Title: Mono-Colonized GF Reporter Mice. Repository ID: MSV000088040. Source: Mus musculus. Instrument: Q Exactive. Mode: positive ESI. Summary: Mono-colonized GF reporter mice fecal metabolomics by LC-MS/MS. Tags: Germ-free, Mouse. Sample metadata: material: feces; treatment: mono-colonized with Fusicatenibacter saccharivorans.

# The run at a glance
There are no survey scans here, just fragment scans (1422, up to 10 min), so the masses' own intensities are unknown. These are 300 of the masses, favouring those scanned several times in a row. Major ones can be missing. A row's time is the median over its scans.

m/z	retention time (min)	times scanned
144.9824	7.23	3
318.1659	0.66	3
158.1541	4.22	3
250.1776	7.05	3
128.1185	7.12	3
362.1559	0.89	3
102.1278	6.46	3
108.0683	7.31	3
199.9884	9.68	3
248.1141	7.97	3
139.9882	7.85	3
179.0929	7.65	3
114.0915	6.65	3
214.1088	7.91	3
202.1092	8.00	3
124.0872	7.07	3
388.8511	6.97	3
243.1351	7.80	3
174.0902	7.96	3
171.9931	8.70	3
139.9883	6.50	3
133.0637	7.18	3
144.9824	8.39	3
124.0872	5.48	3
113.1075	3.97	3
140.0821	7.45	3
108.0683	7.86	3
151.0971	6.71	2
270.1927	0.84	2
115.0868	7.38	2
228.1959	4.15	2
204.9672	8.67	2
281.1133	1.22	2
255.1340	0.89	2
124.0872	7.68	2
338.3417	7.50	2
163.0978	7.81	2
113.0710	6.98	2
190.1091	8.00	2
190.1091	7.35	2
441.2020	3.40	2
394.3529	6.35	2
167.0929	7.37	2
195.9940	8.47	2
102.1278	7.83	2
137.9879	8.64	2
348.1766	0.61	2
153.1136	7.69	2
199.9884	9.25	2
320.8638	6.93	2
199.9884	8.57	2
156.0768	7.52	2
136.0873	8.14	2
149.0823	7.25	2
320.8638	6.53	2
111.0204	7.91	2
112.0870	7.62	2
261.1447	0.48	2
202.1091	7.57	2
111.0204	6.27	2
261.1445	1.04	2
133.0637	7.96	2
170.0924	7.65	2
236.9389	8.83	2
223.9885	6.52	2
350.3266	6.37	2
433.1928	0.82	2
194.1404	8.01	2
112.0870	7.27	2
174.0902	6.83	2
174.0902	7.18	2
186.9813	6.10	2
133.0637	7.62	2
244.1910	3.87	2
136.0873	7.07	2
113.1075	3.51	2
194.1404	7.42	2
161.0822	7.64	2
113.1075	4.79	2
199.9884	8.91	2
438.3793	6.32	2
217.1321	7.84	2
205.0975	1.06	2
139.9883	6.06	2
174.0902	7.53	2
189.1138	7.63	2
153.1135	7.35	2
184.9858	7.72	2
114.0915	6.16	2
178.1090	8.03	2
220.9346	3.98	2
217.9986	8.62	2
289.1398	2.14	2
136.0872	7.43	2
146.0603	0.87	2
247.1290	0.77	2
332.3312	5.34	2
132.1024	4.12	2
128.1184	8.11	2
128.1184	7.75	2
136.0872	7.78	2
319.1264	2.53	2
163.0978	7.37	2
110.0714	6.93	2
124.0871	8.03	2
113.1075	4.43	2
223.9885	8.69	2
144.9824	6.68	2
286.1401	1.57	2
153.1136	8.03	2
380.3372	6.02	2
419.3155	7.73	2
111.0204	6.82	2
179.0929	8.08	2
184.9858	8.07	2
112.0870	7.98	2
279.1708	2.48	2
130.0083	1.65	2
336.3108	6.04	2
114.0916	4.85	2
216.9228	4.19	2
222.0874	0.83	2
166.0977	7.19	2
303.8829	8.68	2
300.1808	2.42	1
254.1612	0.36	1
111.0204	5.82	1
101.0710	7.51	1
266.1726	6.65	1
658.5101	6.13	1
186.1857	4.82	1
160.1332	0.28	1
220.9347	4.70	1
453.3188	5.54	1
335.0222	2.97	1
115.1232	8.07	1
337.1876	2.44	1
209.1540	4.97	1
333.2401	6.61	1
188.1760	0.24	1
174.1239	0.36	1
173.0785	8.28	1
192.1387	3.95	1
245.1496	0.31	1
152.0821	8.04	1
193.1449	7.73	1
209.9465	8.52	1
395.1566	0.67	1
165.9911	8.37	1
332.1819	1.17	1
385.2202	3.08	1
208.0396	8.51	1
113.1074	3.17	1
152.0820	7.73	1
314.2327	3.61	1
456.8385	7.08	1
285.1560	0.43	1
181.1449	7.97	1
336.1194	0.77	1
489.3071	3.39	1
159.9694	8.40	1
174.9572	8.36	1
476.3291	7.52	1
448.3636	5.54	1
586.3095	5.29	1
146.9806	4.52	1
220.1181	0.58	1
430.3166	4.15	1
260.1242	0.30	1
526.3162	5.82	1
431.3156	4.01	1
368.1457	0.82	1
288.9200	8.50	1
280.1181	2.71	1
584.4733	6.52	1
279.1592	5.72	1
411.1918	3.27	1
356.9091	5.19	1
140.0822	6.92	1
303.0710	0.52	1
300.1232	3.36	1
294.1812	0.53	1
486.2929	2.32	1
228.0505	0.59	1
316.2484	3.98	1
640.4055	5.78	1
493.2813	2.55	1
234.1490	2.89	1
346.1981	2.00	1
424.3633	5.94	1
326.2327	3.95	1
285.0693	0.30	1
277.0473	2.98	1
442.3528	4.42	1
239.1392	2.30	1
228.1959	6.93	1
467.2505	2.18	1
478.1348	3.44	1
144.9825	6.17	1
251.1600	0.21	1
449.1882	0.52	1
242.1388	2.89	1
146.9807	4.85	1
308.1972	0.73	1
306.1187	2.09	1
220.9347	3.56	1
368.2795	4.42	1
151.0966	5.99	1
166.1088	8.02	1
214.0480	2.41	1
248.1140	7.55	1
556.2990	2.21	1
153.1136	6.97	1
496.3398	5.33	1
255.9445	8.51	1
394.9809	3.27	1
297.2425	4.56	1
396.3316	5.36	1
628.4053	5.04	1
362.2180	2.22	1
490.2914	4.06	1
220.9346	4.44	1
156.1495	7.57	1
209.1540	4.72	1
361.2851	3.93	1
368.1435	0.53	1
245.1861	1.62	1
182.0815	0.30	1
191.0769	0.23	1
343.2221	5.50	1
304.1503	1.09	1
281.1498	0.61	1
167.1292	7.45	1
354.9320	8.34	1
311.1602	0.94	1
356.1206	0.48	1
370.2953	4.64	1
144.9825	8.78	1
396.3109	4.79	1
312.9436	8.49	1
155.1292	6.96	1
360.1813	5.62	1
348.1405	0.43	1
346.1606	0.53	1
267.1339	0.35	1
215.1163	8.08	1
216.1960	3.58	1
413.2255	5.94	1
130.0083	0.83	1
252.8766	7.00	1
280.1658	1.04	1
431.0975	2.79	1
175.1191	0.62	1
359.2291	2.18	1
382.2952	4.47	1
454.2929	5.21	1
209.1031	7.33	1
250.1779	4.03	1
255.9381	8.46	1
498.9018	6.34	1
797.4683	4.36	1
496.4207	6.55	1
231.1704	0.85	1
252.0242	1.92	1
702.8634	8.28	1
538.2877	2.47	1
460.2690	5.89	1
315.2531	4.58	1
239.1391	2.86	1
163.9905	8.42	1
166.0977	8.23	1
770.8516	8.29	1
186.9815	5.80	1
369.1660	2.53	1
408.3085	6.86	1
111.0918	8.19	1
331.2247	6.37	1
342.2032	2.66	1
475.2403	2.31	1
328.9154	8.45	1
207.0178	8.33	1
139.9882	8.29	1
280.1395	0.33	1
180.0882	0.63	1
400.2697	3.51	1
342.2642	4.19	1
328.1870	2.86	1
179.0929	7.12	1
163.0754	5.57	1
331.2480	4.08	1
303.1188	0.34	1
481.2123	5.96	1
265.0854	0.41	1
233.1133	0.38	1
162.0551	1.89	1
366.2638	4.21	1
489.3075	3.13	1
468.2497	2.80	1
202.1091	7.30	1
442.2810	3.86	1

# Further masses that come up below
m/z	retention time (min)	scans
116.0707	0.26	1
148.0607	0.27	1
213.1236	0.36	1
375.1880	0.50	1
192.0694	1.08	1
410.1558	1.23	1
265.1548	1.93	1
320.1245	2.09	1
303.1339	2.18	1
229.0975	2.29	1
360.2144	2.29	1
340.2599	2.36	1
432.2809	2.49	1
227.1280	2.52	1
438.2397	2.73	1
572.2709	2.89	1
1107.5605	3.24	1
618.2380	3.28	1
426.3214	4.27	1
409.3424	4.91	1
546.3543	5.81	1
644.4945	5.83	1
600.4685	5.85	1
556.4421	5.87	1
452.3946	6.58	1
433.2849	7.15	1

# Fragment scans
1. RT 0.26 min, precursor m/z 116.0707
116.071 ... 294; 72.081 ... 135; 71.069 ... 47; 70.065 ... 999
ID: Tentatively Proline, O=C(O)C1CCCN1 or a related isomer (C5H9NO2, [M+H]+). (p = 0.52). Likely class: Carboxylic acids and derivatives.
Peak formulas, by exact mass:
70.065 C4H8N+ (loss of CH2O2)
72.081 C4H10N+ (loss of CO2)
116.071 C5H10NO2+ precursor
Ranked candidates for C5H9NO2 [M+H]+:
Proline, O=C(O)C1CCCN1 44%
something else 56%

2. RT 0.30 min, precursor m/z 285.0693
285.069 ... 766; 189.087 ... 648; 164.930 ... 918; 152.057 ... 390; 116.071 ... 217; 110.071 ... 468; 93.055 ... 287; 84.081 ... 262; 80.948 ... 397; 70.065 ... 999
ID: Tentatively Asp-Glu, NC(CC(=O)O)C(=O)NC(CCC(=O)O)C(=O)O or a related isomer (C9H14N2O7, [M+Na]+). (p = 0.56).
Peak formulas, by exact mass:
70.065 C4H8N+
84.081 C5H10N+
93.055 C3H9O3+
116.071 C5H10NO2+
189.087 C7H13N2O4+ (loss of C2HNaO3)
285.069 C9H14N2NaO7+ precursor

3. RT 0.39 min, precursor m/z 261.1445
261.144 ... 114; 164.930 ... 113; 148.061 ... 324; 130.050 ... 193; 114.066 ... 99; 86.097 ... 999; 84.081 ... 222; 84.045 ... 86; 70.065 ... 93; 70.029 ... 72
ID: [M+H]+ of C11H20N2O5. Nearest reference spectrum Leu-Glu, C(CC(=O)O)C(NC(=O)C(N)CC(C)C)C(=O)O; the fit is partial, so an isomer is as likely. (Carboxylic acids and derivatives).
Peak formulas, by exact mass:
70.065 C4H8N+
84.045 C4H6NO+
84.081 C5H10N+
86.097 C5H12N+
130.050 C5H8NO3+
148.061 C5H10NO4+
261.144 C11H21N2O5+ precursor

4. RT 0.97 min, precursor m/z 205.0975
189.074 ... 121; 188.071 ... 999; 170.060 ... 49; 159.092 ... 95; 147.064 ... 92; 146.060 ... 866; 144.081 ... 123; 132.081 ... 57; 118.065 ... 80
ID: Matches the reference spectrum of Tryptophan. Formula C11H12N2O2, ion [M+H]+, structure NC(Cc1c[nH]c2ccccc12)C(=O)O. The spectrum does not separate it from O=C(O)CNCc1c[nH]c2ccccc12.
Peak formulas, by exact mass:
118.065 C8H8N+ (loss of C3H5NO2)
132.081 C9H10N+ (loss of C2H3NO2)
144.081 C10H10N+ (loss of CH3NO2)
146.060 C9H8NO+ (loss of C2H5NO)
159.092 C10H11N2+ (loss of CH2O2)
170.060 C11H8NO+ (loss of H2O + NH3)
188.071 C11H10NO2+ (loss of NH3)

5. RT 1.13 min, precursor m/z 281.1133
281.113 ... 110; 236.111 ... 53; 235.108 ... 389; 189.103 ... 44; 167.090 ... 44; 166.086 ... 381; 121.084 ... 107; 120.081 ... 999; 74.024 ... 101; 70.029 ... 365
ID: Tentatively beta-aspartyl-phenylalanine, NC(CC(=O)NC(Cc1ccccc1)C(=O)O)C(=O)O (C13H16N2O5, [M+H]+). (p = 0.62).
Peak formulas, by exact mass:
70.029 C3H4NO+
74.024 C2H4NO2+
120.081 C8H10N+
166.086 C9H12NO2+
189.103 C11H13N2O+ (loss of C2H4O4)
235.108 C12H15N2O3+ (loss of CH2O2)
281.113 C13H17N2O5+ precursor
Ranked candidates for C13H16N2O5 [M+H]+:
beta-aspartyl-phenylalanine, NC(CC(=O)NC(Cc1ccccc1)C(=O)O)C(=O)O 62%
Asp-Phe, NC(CC(=O)O)C(=O)NC(Cc1ccccc1)C(=O)O 5%
something else 33%

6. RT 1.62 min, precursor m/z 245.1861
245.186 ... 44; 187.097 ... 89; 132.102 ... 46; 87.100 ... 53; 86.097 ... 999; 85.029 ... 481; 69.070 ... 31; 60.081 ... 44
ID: Tentatively Leucylleucine, CC(C)CC(N)C(=O)NC(CC(C)C)C(=O)O or a related isomer (C12H24N2O3, [M+H]+). (p = 0.55).
Peak formulas, by exact mass:
60.081 C3H10N+
85.029 C4H5O2+
86.097 C5H12N+
132.102 C6H14NO2+
245.186 C12H25N2O3+ precursor

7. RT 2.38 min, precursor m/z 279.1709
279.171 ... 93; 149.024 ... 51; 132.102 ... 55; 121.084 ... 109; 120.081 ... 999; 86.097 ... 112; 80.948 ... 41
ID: H-Phe-Leu-OH, C15H22N2O3, [M+H]+, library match (level 2). SMILES CC(C)CC(NC(=O)C(N)Cc1ccccc1)C(=O)O The spectrum does not separate it from Phenylalanylisoleucine (CCC(C)C(NC(=O)C(N)Cc1ccccc1)C(=O)O).
Peak formulas, by exact mass:
86.097 C5H12N+
120.081 C8H10N+
132.102 C6H14NO2+
279.171 C15H23N2O3+ precursor

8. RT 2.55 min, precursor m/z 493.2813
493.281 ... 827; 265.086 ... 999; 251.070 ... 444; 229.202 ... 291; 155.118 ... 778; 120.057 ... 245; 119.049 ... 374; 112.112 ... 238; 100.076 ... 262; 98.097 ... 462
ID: Tentatively O=C1C2c3cc(ccc3OC2c2ccc(O)cc2)C2CC(O)=NCCCN1CCCCNCCCN2 or a related isomer (C28H36N4O4, [M+H]+). (p = 0.52). Likely class: 2-arylbenzofuran flavonoids.
Peak formulas, by exact mass:
98.097 C6H12N+
100.076 C5H10NO+
112.112 C7H14N+
119.049 C8H7O+
120.057 C8H8O+•
155.118 C8H15N2O+
229.202 C11H25N4O+
251.070 C16H11O3+
265.086 C17H13O3+
493.281 C28H37N4O4+ precursor
Ranked candidates for C28H36N4O4 [M+H]+:
O=C1C2c3cc(ccc3OC2c2ccc(O)cc2)C2CC(O)=NCCCN1CCCCNCCCN2 35%
O=C1CC2NCCCNCCCCN(CCCN1)C(=O)C=Cc1ccc(O)c(c1)Oc1ccc2cc1 12%
O=C1CC2NCCCNCCCCN(CCCN1)C(=O)C1c3c(cccc32)OC1c1ccc(O)cc1 11%
O=C1CC2NCCCCNCCCN(CCCN1)C(=O)C1c3cc2ccc3OC1c1ccc(O)cc1 6%
something else 36%

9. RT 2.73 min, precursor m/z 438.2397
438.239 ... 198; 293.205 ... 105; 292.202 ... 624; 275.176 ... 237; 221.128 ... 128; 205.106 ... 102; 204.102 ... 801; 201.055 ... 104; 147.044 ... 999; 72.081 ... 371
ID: Level 3: C25H31N3O4 | [M+H]+ | Dicoumaroyl Spermidine or isomer | C(=Cc1ccc(O)cc1)C(=O)NCCCNCCCCNC(=O)C=Cc1ccc(O)cc1. Belongs to Benzenoids > Benzene and substituted derivatives.
Peak formulas, by exact mass:
72.081 C4H10N+
147.044 C9H7O2+
204.102 C12H14NO2+
221.128 C12H17N2O2+
275.176 C16H23N2O2+
292.202 C16H26N3O2+
438.239 C25H32N3O4+ precursor

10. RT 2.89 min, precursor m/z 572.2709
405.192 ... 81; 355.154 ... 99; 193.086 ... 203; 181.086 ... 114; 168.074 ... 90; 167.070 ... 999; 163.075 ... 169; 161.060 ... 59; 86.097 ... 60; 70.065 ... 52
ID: Tentatively Ssioriside, COc1cc(CC(CO)C(COC2OCC(O)C(O)C2O)Cc2cc(OC)c(O)c(OC)c2)cc(OC)c1O or a related isomer (C27H38O12, [M+NH4]+). (p = 0.52).
Peak formulas, by exact mass:
161.060 C10H9O2+
163.075 C10H11O2+
167.070 C9H11O3+
181.086 C10H13O3+
193.086 C11H13O3+
405.192 C22H29O7+
Ranked candidates for C27H38O12 [M+NH4]+:
Ssioriside, COc1cc(CC(CO)C(COC2OCC(O)C(O)C2O)Cc2cc(OC)c(O)c(OC)c2)cc(OC)c1O 30%
something else 70%

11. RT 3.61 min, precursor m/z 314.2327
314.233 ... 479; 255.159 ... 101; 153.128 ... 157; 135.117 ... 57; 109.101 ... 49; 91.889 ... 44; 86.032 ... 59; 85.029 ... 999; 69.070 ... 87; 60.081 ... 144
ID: [M+H]+ of CAR 10:1, C17H31NO4 (rule-based lipid annotation). The chain is known only by its carbons and double bonds.
Peak formulas, by exact mass:
60.081 C3H10N+
69.070 C5H9+
85.029 C4H5O2+
109.101 C8H13+
135.117 C10H15+
153.128 C10H17O+
255.159 C14H23O4+ (loss of C3H9N)
314.233 C17H32NO4+ precursor

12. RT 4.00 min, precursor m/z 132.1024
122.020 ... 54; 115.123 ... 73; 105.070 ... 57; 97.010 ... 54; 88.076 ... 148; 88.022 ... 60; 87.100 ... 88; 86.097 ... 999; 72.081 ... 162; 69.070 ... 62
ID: Tentatively Leucine, CC(C)CC(N)C(=O)O or a related isomer (C6H13NO2, [M+H]+). (p = 0.70). Likely class: Carboxylic acids and derivatives.
Peak formulas, by exact mass:
69.070 C5H9+ (loss of CH5NO2)
72.081 C4H10N+ (loss of C2H4O2)
86.097 C5H12N+ (loss of CH2O2)
88.076 C4H10NO+ (loss of C2H4O)

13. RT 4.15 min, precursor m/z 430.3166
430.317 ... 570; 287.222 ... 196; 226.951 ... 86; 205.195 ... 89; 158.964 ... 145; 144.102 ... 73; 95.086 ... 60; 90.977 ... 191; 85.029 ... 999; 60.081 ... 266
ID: Fragments are those of a acylcarnitine. Mass fits CAR 16:1;O2, C23H43NO6, as [M+H]+.
Peak formulas, by exact mass:
60.081 C3H10N+
85.029 C4H5O2+
95.086 C7H11+
144.102 C7H14NO2+
205.195 C15H25+
287.222 C16H31O4+
430.317 C23H44NO6+ precursor

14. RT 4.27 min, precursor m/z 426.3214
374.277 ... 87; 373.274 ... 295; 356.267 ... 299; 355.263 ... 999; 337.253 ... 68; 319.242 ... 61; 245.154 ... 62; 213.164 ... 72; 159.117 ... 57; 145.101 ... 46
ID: Level 2: cholic acid | C24H40O5 | [M+NH4]+ | CC(CCC(=O)O)C1CCC2C3C(O)CC4CC(O)CCC4(C)C3CC(O)C12C.
Peak formulas, by exact mass:
145.101 C11H13+
159.117 C12H15+
213.164 C16H21+
337.253 C24H33O+
355.263 C24H35O2+
373.274 C24H37O3+ (loss of 2 H2O + NH3)

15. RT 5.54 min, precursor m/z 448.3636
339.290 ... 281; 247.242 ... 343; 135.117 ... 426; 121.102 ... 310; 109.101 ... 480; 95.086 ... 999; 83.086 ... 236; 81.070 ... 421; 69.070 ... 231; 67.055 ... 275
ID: Tentatively Diglyceryl monooleate, CCCCCCCCC=CCCCCCCCC(=O)OCC(O)COCC(O)CO or a related isomer (C24H46O6, [M+NH4]+). (p = 0.51).
Peak formulas, by exact mass:
67.055 C5H7+
69.070 C5H9+
81.070 C6H9+
83.086 C6H11+
95.086 C7H11+
109.101 C8H13+
121.102 C9H13+
135.117 C10H15+
339.290 C21H39O3+
Ranked candidates for C24H46O6 [M+NH4]+:
Diglyceryl monooleate, CCCCCCCCC=CCCCCCCCC(=O)OCC(O)COCC(O)CO 27%
[2-(2,3-dihydroxypropoxy)-3-hydroxypropyl] octadec-9-enoate, CCCCCCCCC=CCCCCCCCC(=O)OCC(CO)OCC(O)CO 9%
CCCCCCCCC=CCCCCCCCC(=O)OC(CO)COCC(O)CO 6%
something else 58%

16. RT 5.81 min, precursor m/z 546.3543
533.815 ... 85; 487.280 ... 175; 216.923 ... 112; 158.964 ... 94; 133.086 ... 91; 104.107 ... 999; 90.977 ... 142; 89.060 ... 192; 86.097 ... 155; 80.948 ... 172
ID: A weak lead: LPC 18:0, C26H54NO7P, [M+Na]+. (p = 0.57).
Peak formulas, by exact mass:
86.097 C5H12N+
104.107 C5H14NO+
487.280 C23H45NaO7P+ (loss of C3H9N)

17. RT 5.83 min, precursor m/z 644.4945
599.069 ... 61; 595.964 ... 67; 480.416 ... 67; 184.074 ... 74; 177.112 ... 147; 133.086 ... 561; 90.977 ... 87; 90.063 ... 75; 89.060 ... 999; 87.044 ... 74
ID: Tentatively CCCCCCCCCCCCOCCOCCOCCOCCOCCOCCOCCOCCOCCOCCO or a related isomer (C32H66O11, [M+NH4]+). (p = 0.64). Likely class: Organooxygen compounds.
Peak formulas, by exact mass:
87.044 C4H7O2+
89.060 C4H9O2+
133.086 C6H13O3+
177.112 C8H17O4+

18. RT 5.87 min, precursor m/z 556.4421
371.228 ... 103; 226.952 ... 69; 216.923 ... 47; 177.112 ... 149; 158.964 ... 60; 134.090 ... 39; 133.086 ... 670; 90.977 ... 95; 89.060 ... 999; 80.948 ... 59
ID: [M+NH4]+ of C28H58O9; probably Octaethylene glycol monododecyl ether, CCCCCCCCCCCCOCCOCCOCCOCCOCCOCCOCCOCCO or a near isomer. (p = 0.72). Likely class: Organooxygen compounds.
Peak formulas, by exact mass:
89.060 C4H9O2+
133.086 C6H13O3+
177.112 C8H17O4+
371.228 C16H35O9+

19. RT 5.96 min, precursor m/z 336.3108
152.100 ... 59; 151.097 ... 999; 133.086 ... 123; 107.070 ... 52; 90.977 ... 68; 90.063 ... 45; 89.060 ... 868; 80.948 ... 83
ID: [M+NH4]+ of C18H38O4; probably Triethylene Glycol Monododecyl Ether, CCCCCCCCCCCCOCCOCCOCCO or a near isomer. (p = 0.78). Likely class: Organooxygen compounds.
Peak formulas, by exact mass:
107.070 C4H11O3+
151.097 C6H15O4+

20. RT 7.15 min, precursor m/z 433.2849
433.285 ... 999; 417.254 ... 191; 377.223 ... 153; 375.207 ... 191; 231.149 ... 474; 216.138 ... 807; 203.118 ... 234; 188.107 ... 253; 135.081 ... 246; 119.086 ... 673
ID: [M+H]+ of C28H36N2O2, probably CCOc1ccc2c(c1)C(C)=CC(C)(C)N2c1cc(OCC)cc2c1NC(C)(C)C=C2C. (p = 0.75).
Peak formulas, by exact mass:
119.086 C9H11+
135.081 C9H11O+
188.107 C12H14NO+
203.118 C12H15N2O+
216.138 C14H18NO+
231.149 C14H19N2O+
375.207 C24H27N2O2+ (loss of C4H10)
377.223 C24H29N2O2+ (loss of C4H8)
417.254 C27H33N2O2+ (loss of CH4)
433.285 C28H37N2O2+ precursor
Ranked candidates for C28H36N2O2 [M+H]+:
CCOc1ccc2c(c1)C(C)=CC(C)(C)N2c1cc(OCC)cc2c1NC(C)(C)C=C2C 75%
something else 25%

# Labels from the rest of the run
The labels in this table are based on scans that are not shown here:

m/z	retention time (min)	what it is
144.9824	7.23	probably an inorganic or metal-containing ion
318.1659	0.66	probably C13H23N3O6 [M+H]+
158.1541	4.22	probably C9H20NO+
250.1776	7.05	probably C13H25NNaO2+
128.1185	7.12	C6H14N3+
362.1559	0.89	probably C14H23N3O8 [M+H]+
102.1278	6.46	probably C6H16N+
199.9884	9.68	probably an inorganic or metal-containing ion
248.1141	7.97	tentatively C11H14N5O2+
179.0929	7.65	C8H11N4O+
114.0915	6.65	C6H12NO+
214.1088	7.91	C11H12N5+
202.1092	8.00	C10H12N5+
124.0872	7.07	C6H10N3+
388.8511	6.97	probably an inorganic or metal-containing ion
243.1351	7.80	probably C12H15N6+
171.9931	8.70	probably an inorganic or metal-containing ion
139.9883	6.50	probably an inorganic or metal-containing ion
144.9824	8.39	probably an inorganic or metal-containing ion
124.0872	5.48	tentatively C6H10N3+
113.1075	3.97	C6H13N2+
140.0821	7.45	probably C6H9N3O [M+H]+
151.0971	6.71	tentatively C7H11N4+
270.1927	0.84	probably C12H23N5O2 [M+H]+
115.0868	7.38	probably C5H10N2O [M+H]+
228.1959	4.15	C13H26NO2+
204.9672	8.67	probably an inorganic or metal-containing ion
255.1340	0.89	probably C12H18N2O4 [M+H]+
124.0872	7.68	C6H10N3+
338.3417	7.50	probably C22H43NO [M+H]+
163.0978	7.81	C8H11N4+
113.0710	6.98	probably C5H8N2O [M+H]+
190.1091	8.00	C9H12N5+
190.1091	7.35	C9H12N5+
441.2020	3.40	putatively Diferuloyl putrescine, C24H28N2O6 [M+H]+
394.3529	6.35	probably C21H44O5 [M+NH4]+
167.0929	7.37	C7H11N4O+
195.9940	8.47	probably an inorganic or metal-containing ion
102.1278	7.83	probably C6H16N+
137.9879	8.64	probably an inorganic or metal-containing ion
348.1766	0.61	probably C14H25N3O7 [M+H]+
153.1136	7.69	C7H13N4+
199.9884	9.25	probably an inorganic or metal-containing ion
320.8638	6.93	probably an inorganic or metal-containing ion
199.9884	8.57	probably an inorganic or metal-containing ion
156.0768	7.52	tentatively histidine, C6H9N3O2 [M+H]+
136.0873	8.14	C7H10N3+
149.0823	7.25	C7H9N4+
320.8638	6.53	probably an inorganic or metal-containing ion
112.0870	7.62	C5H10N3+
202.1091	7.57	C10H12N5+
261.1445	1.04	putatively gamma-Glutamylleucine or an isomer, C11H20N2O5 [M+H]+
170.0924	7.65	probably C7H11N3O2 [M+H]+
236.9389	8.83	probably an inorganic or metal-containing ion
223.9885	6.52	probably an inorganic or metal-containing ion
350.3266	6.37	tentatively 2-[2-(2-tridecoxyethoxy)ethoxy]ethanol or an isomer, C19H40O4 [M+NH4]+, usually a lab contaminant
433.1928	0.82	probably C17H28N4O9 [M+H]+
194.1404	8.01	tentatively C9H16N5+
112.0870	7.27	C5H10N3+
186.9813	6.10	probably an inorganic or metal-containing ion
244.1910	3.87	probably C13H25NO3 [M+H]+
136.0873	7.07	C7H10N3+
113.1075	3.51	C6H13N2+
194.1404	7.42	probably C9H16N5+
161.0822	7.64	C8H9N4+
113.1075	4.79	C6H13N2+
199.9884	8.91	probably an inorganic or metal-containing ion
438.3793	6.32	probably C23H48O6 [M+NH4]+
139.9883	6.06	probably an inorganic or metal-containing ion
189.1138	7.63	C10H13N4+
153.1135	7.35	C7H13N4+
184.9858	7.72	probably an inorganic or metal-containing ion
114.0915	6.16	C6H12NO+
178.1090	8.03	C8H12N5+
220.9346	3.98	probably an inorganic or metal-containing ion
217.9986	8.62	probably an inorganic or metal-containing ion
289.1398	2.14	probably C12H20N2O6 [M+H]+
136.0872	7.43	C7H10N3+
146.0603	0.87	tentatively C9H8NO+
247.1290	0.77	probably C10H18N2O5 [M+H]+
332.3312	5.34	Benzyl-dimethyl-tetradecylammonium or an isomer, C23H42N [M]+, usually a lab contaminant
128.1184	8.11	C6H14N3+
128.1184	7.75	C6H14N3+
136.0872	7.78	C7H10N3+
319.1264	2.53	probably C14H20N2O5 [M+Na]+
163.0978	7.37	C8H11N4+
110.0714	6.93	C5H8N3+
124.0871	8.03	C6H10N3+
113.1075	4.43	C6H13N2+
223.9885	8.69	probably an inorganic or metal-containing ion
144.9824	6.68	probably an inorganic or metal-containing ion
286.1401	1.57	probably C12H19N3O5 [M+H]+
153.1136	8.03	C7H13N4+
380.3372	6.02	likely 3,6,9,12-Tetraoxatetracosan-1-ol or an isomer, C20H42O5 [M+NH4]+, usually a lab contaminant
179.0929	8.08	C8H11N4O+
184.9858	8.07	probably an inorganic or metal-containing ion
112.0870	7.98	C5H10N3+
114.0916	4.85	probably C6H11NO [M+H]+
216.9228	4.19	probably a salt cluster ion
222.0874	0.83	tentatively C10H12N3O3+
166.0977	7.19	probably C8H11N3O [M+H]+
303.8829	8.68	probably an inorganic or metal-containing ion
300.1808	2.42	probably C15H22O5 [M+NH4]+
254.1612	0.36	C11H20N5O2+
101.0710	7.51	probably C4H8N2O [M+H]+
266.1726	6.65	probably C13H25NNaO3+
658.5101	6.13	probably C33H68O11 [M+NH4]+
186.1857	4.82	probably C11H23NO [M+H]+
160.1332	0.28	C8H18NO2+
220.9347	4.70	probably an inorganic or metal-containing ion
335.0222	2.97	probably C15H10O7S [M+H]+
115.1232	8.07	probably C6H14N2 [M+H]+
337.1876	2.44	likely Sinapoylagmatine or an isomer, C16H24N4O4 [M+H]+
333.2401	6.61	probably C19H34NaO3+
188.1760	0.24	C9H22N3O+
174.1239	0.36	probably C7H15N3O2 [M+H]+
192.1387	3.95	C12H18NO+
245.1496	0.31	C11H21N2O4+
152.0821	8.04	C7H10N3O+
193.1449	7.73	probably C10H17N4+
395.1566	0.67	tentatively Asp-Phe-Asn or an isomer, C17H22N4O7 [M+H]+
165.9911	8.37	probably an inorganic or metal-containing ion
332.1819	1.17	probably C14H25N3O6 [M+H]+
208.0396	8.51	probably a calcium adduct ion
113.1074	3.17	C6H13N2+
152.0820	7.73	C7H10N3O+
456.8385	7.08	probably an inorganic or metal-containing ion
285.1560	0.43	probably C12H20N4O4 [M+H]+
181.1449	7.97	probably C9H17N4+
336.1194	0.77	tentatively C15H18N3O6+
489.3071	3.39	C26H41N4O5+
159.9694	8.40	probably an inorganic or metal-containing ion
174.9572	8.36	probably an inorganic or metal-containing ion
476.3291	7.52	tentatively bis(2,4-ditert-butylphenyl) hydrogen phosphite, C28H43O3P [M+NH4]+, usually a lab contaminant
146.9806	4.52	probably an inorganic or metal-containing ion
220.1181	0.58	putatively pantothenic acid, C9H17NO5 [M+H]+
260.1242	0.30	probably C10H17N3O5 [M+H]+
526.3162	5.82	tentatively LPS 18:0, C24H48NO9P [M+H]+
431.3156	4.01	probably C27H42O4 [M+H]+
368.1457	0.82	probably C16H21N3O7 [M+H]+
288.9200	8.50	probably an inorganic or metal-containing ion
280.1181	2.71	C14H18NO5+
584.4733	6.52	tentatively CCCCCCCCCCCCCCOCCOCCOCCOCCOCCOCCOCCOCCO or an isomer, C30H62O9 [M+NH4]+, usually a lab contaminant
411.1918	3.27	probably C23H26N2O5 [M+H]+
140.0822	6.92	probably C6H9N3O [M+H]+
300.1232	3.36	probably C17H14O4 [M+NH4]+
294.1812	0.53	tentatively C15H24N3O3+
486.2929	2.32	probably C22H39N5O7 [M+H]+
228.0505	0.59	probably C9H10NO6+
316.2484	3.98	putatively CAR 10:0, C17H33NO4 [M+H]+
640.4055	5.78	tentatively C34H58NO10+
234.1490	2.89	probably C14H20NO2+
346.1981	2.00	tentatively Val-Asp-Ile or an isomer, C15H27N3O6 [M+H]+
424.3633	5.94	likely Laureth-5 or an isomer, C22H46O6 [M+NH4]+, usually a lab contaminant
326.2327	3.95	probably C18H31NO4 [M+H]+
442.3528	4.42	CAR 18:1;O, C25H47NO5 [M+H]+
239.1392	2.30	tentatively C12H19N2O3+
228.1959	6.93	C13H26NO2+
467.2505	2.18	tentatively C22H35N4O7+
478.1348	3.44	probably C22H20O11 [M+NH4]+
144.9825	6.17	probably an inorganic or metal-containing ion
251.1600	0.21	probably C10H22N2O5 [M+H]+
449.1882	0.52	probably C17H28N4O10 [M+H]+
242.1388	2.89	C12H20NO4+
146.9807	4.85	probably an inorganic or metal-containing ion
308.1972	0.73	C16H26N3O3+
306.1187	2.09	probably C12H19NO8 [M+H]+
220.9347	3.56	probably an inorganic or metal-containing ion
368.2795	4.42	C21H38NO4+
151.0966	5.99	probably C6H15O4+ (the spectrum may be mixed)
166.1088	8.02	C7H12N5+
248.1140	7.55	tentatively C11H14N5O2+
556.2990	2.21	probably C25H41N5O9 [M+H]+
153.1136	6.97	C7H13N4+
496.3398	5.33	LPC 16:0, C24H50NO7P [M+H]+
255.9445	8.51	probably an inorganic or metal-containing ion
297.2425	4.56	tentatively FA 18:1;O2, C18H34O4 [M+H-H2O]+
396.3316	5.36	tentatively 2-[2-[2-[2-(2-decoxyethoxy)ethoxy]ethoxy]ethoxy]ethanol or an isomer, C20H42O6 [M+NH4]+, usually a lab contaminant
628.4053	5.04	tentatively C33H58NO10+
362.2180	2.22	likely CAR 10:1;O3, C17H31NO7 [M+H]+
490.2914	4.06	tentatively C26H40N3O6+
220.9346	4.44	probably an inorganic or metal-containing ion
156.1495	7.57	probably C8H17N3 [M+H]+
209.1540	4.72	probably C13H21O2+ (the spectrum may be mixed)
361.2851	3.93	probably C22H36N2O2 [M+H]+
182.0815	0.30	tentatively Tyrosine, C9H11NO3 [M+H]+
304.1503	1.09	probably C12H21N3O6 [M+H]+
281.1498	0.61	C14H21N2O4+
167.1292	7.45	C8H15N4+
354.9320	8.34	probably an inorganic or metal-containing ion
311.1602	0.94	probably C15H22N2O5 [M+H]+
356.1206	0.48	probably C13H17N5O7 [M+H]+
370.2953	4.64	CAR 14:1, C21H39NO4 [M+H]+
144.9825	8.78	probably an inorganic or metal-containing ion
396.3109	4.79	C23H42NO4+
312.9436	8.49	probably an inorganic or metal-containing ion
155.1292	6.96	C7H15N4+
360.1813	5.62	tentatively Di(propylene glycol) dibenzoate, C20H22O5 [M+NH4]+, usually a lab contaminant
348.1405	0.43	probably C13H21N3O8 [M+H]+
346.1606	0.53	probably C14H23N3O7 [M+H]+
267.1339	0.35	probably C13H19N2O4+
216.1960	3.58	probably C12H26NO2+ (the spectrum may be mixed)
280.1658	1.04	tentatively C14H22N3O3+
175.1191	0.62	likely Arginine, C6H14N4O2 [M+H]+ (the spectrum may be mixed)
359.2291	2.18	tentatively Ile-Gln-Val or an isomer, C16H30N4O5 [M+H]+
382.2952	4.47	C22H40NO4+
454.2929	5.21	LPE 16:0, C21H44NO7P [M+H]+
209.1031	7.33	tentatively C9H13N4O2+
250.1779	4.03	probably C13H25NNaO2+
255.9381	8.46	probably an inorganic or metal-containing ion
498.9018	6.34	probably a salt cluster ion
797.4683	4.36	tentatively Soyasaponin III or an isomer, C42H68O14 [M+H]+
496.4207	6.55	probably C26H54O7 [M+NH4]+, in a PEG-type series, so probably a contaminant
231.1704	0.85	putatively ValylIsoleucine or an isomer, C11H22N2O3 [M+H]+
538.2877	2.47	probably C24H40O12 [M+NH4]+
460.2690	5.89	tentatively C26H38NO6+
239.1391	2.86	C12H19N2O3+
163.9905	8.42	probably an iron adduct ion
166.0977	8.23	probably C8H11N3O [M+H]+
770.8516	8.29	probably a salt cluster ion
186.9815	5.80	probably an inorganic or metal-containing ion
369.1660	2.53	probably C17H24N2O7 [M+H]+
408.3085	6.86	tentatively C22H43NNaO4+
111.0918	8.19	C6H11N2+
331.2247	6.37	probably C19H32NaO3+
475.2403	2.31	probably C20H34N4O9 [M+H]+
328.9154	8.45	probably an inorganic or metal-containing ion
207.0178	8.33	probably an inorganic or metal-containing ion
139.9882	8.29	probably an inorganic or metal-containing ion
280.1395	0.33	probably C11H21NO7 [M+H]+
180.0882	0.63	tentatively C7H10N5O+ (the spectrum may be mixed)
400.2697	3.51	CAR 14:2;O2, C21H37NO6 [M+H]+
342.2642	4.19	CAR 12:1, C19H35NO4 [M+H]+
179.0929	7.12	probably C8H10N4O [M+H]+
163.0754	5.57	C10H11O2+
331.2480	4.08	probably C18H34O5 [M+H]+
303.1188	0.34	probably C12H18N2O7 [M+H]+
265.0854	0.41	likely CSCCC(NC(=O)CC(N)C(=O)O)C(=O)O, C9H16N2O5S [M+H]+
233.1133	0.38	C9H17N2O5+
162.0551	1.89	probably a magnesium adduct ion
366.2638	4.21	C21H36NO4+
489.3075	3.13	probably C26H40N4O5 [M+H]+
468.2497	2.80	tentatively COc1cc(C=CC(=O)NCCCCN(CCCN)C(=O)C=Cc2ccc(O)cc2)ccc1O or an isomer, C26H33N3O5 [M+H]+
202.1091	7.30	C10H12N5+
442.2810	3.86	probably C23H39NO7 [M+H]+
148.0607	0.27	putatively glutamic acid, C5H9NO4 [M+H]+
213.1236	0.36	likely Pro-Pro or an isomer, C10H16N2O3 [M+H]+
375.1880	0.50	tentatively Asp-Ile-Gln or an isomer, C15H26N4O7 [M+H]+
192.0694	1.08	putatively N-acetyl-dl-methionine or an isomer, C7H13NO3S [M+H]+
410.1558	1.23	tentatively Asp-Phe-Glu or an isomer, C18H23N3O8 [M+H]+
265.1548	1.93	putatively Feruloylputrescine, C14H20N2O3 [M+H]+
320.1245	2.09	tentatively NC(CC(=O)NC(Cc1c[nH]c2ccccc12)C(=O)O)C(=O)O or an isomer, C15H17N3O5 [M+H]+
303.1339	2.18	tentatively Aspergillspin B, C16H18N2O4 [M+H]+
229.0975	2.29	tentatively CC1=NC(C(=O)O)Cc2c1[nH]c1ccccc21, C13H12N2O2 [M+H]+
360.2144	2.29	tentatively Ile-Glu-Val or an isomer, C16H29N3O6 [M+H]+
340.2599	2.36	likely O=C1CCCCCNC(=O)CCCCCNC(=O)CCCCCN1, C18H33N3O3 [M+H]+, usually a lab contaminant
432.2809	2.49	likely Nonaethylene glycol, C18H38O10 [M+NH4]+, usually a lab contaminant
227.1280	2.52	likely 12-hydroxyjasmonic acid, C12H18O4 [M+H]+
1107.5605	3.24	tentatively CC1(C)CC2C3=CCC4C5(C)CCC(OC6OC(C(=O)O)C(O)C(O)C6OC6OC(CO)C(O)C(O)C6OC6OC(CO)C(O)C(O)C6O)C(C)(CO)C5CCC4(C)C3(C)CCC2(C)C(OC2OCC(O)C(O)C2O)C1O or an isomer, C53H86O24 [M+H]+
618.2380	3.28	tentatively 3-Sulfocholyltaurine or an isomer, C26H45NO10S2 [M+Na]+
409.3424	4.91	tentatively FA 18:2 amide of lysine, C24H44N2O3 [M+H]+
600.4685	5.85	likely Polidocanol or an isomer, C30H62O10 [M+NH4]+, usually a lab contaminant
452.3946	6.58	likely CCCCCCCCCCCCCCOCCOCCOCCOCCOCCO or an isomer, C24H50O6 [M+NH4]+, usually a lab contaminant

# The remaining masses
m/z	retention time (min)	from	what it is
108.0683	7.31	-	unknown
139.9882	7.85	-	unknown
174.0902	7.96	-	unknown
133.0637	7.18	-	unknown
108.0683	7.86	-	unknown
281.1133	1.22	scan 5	tentatively beta-aspartyl-phenylalanine, C13H16N2O5 [M+H]+
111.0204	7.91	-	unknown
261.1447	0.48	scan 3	tentatively Leu-Glu or an isomer, C11H20N2O5 [M+H]+
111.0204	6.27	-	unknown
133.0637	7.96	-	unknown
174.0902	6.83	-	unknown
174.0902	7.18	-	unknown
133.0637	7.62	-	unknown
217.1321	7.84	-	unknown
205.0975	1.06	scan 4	putatively Tryptophan or an isomer, C11H12N2O2 [M+H]+
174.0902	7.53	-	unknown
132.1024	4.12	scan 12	tentatively Leucine or an isomer, C6H13NO2 [M+H]+
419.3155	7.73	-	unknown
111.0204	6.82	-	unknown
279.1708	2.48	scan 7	putatively H-Phe-Leu-OH or an isomer, C15H22N2O3 [M+H]+
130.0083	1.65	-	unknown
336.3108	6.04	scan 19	likely Triethylene Glycol Monododecyl Ether or an isomer, C18H38O4 [M+NH4]+, usually a lab contaminant
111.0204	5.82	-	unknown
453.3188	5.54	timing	probably [M+Na]+ of the molecule that gives 448.3636 (tentatively Diglyceryl monooleate or an isomer)
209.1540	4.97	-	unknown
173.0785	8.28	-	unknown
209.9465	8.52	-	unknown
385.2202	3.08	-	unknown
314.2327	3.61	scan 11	CAR 10:1, C17H31NO4 [M+H]+
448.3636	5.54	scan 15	tentatively Diglyceryl monooleate or an isomer, C24H46O6 [M+NH4]+
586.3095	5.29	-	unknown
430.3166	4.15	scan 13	CAR 16:1;O2, C23H43NO6 [M+H]+
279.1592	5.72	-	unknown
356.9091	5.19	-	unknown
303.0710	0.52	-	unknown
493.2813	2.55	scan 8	tentatively O=C1C2c3cc(ccc3OC2c2ccc(O)cc2)C2CC(O)=NCCCN1CCCCNCCCN2 or an isomer, C28H36N4O4 [M+H]+
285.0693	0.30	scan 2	tentatively Asp-Glu or an isomer, C9H14N2O7 [M+Na]+
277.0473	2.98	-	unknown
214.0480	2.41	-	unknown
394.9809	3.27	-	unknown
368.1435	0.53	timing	probably [M+Na]+ of the molecule that gives 346.1606 (C14H23N3O7)
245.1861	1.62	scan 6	tentatively Leucylleucine or an isomer, C12H24N2O3 [M+H]+
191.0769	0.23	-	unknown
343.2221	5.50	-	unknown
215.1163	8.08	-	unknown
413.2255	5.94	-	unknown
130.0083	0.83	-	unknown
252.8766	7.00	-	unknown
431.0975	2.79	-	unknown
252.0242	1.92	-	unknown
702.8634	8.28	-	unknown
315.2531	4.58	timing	probably [M+H]+ of the molecule that gives 297.2425 (tentatively FA 18:1;O2)
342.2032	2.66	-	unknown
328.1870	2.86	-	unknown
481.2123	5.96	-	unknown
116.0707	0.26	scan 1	tentatively Proline or an isomer, C5H9NO2 [M+H]+
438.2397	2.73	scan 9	tentatively Dicoumaroyl Spermidine or an isomer, C25H31N3O4 [M+H]+
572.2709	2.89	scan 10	tentatively Ssioriside or an isomer, C27H38O12 [M+NH4]+
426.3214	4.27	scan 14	putatively cholic acid, C24H40O5 [M+NH4]+
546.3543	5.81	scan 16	tentatively LPC 18:0, C26H54NO7P [M+Na]+
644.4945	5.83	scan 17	tentatively CCCCCCCCCCCCOCCOCCOCCOCCOCCOCCOCCOCCOCCOCCO or an isomer, C32H66O11 [M+NH4]+, usually a lab contaminant
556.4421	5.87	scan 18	likely Octaethylene glycol monododecyl ether or an isomer, C28H58O9 [M+NH4]+, usually a lab contaminant
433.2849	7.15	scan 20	likely CCOc1ccc2c(c1)C(C)=CC(C)(C)N2c1cc(OCC)cc2c1NC(C)(C)C=C2C, C28H36N2O2 [M+H]+, usually a lab contaminant

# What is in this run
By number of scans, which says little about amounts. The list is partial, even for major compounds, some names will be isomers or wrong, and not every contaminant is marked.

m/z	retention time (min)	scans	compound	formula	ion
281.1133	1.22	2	tentatively beta-aspartyl-phenylalanine	C13H16N2O5	[M+H]+
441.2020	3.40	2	putatively Diferuloyl putrescine	C24H28N2O6	[M+H]+
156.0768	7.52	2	tentatively histidine	C6H9N3O2	[M+H]+
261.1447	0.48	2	tentatively Leu-Glu or an isomer	C11H20N2O5	[M+H]+
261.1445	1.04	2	putatively gamma-Glutamylleucine or an isomer	C11H20N2O5	[M+H]+
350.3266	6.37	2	tentatively 2-[2-(2-tridecoxyethoxy)ethoxy]ethanol or an isomer, usually a lab contaminant	C19H40O4	[M+NH4]+
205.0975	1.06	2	putatively Tryptophan or an isomer	C11H12N2O2	[M+H]+
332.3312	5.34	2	Benzyl-dimethyl-tetradecylammonium or an isomer, usually a lab contaminant	C23H42N	[M]+
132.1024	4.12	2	tentatively Leucine or an isomer	C6H13NO2	[M+H]+
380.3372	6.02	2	likely 3,6,9,12-Tetraoxatetracosan-1-ol or an isomer, usually a lab contaminant	C20H42O5	[M+NH4]+
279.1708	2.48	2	putatively H-Phe-Leu-OH or an isomer	C15H22N2O3	[M+H]+
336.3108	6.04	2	likely Triethylene Glycol Monododecyl Ether or an isomer, usually a lab contaminant	C18H38O4	[M+NH4]+
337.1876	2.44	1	likely Sinapoylagmatine or an isomer	C16H24N4O4	[M+H]+
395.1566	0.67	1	tentatively Asp-Phe-Asn or an isomer	C17H22N4O7	[M+H]+
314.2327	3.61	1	CAR 10:1	C17H31NO4	[M+H]+
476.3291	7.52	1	tentatively bis(2,4-ditert-butylphenyl) hydrogen phosphite, usually a lab contaminant	C28H43O3P	[M+NH4]+
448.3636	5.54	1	tentatively Diglyceryl monooleate or an isomer	C24H46O6	[M+NH4]+
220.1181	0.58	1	putatively pantothenic acid	C9H17NO5	[M+H]+
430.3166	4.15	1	CAR 16:1;O2	C23H43NO6	[M+H]+
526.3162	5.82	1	tentatively LPS 18:0	C24H48NO9P	[M+H]+
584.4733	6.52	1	tentatively CCCCCCCCCCCCCCOCCOCCOCCOCCOCCOCCOCCOCCO or an isomer, usually a lab contaminant	C30H62O9	[M+NH4]+
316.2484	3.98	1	putatively CAR 10:0	C17H33NO4	[M+H]+
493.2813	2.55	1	tentatively O=C1C2c3cc(ccc3OC2c2ccc(O)cc2)C2CC(O)=NCCCN1CCCCNCCCN2 or an isomer	C28H36N4O4	[M+H]+
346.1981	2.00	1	tentatively Val-Asp-Ile or an isomer	C15H27N3O6	[M+H]+
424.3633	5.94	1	likely Laureth-5 or an isomer, usually a lab contaminant	C22H46O6	[M+NH4]+
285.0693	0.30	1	tentatively Asp-Glu or an isomer	C9H14N2O7	[M+Na]+
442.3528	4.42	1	CAR 18:1;O	C25H47NO5	[M+H]+
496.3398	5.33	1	LPC 16:0	C24H50NO7P	[M+H]+
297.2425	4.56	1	tentatively FA 18:1;O2	C18H34O4	[M+H-H2O]+
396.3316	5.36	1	tentatively 2-[2-[2-[2-(2-decoxyethoxy)ethoxy]ethoxy]ethoxy]ethanol or an isomer, usually a lab contaminant	C20H42O6	[M+NH4]+
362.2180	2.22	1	likely CAR 10:1;O3	C17H31NO7	[M+H]+
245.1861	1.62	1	tentatively Leucylleucine or an isomer	C12H24N2O3	[M+H]+
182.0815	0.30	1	tentatively Tyrosine	C9H11NO3	[M+H]+
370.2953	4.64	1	CAR 14:1	C21H39NO4	[M+H]+
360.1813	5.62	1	tentatively Di(propylene glycol) dibenzoate, usually a lab contaminant	C20H22O5	[M+NH4]+
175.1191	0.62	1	likely Arginine (the spectrum may be mixed)	C6H14N4O2	[M+H]+
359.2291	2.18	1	tentatively Ile-Gln-Val or an isomer	C16H30N4O5	[M+H]+
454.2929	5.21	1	LPE 16:0	C21H44NO7P	[M+H]+
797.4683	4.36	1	tentatively Soyasaponin III or an isomer	C42H68O14	[M+H]+
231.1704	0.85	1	putatively ValylIsoleucine or an isomer	C11H22N2O3	[M+H]+
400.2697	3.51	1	CAR 14:2;O2	C21H37NO6	[M+H]+
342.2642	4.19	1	CAR 12:1	C19H35NO4	[M+H]+
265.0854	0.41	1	likely CSCCC(NC(=O)CC(N)C(=O)O)C(=O)O	C9H16N2O5S	[M+H]+
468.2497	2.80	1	tentatively COc1cc(C=CC(=O)NCCCCN(CCCN)C(=O)C=Cc2ccc(O)cc2)ccc1O or an isomer	C26H33N3O5	[M+H]+
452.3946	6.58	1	likely CCCCCCCCCCCCCCOCCOCCOCCOCCOCCO or an isomer, usually a lab contaminant	C24H50O6	[M+NH4]+
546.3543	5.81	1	tentatively LPC 18:0	C26H54NO7P	[M+Na]+
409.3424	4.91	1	tentatively FA 18:2 amide of lysine	C24H44N2O3	[M+H]+
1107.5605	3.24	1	tentatively CC1(C)CC2C3=CCC4C5(C)CCC(OC6OC(C(=O)O)C(O)C(O)C6OC6OC(CO)C(O)C(O)C6OC6OC(CO)C(O)C(O)C6O)C(C)(CO)C5CCC4(C)C3(C)CCC2(C)C(OC2OCC(O)C(O)C2O)C1O or an isomer	C53H86O24	[M+H]+
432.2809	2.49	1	likely Nonaethylene glycol, usually a lab contaminant	C18H38O10	[M+NH4]+
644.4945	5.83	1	tentatively CCCCCCCCCCCCOCCOCCOCCOCCOCCOCCOCCOCCOCCOCCO or an isomer, usually a lab contaminant	C32H66O11	[M+NH4]+
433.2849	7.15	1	likely CCOc1ccc2c(c1)C(C)=CC(C)(C)N2c1cc(OCC)cc2c1NC(C)(C)C=C2C, usually a lab contaminant	C28H36N2O2	[M+H]+
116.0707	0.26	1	tentatively Proline or an isomer	C5H9NO2	[M+H]+
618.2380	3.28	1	tentatively 3-Sulfocholyltaurine or an isomer	C26H45NO10S2	[M+Na]+
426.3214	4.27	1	putatively cholic acid	C24H40O5	[M+NH4]+
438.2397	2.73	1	tentatively Dicoumaroyl Spermidine or an isomer	C25H31N3O4	[M+H]+
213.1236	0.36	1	likely Pro-Pro or an isomer	C10H16N2O3	[M+H]+
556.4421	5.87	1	likely Octaethylene glycol monododecyl ether or an isomer, usually a lab contaminant	C28H58O9	[M+NH4]+
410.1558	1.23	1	tentatively Asp-Phe-Glu or an isomer	C18H23N3O8	[M+H]+
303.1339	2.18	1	tentatively Aspergillspin B	C16H18N2O4	[M+H]+
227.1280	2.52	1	likely 12-hydroxyjasmonic acid	C12H18O4	[M+H]+
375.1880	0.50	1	tentatively Asp-Ile-Gln or an isomer	C15H26N4O7	[M+H]+
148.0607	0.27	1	putatively glutamic acid	C5H9NO4	[M+H]+
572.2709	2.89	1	tentatively Ssioriside or an isomer	C27H38O12	[M+NH4]+
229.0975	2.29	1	tentatively CC1=NC(C(=O)O)Cc2c1[nH]c1ccccc21	C13H12N2O2	[M+H]+
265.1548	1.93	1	putatively Feruloylputrescine	C14H20N2O3	[M+H]+
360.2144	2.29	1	tentatively Ile-Glu-Val or an isomer	C16H29N3O6	[M+H]+
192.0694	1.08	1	putatively N-acetyl-dl-methionine or an isomer	C7H13NO3S	[M+H]+
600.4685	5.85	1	likely Polidocanol or an isomer, usually a lab contaminant	C30H62O10	[M+NH4]+
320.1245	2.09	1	tentatively NC(CC(=O)NC(Cc1c[nH]c2ccccc12)C(=O)O)C(=O)O or an isomer	C15H17N3O5	[M+H]+
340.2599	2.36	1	likely O=C1CCCCCNC(=O)CCCCCNC(=O)CCCCCN1, usually a lab contaminant	C18H33N3O3	[M+H]+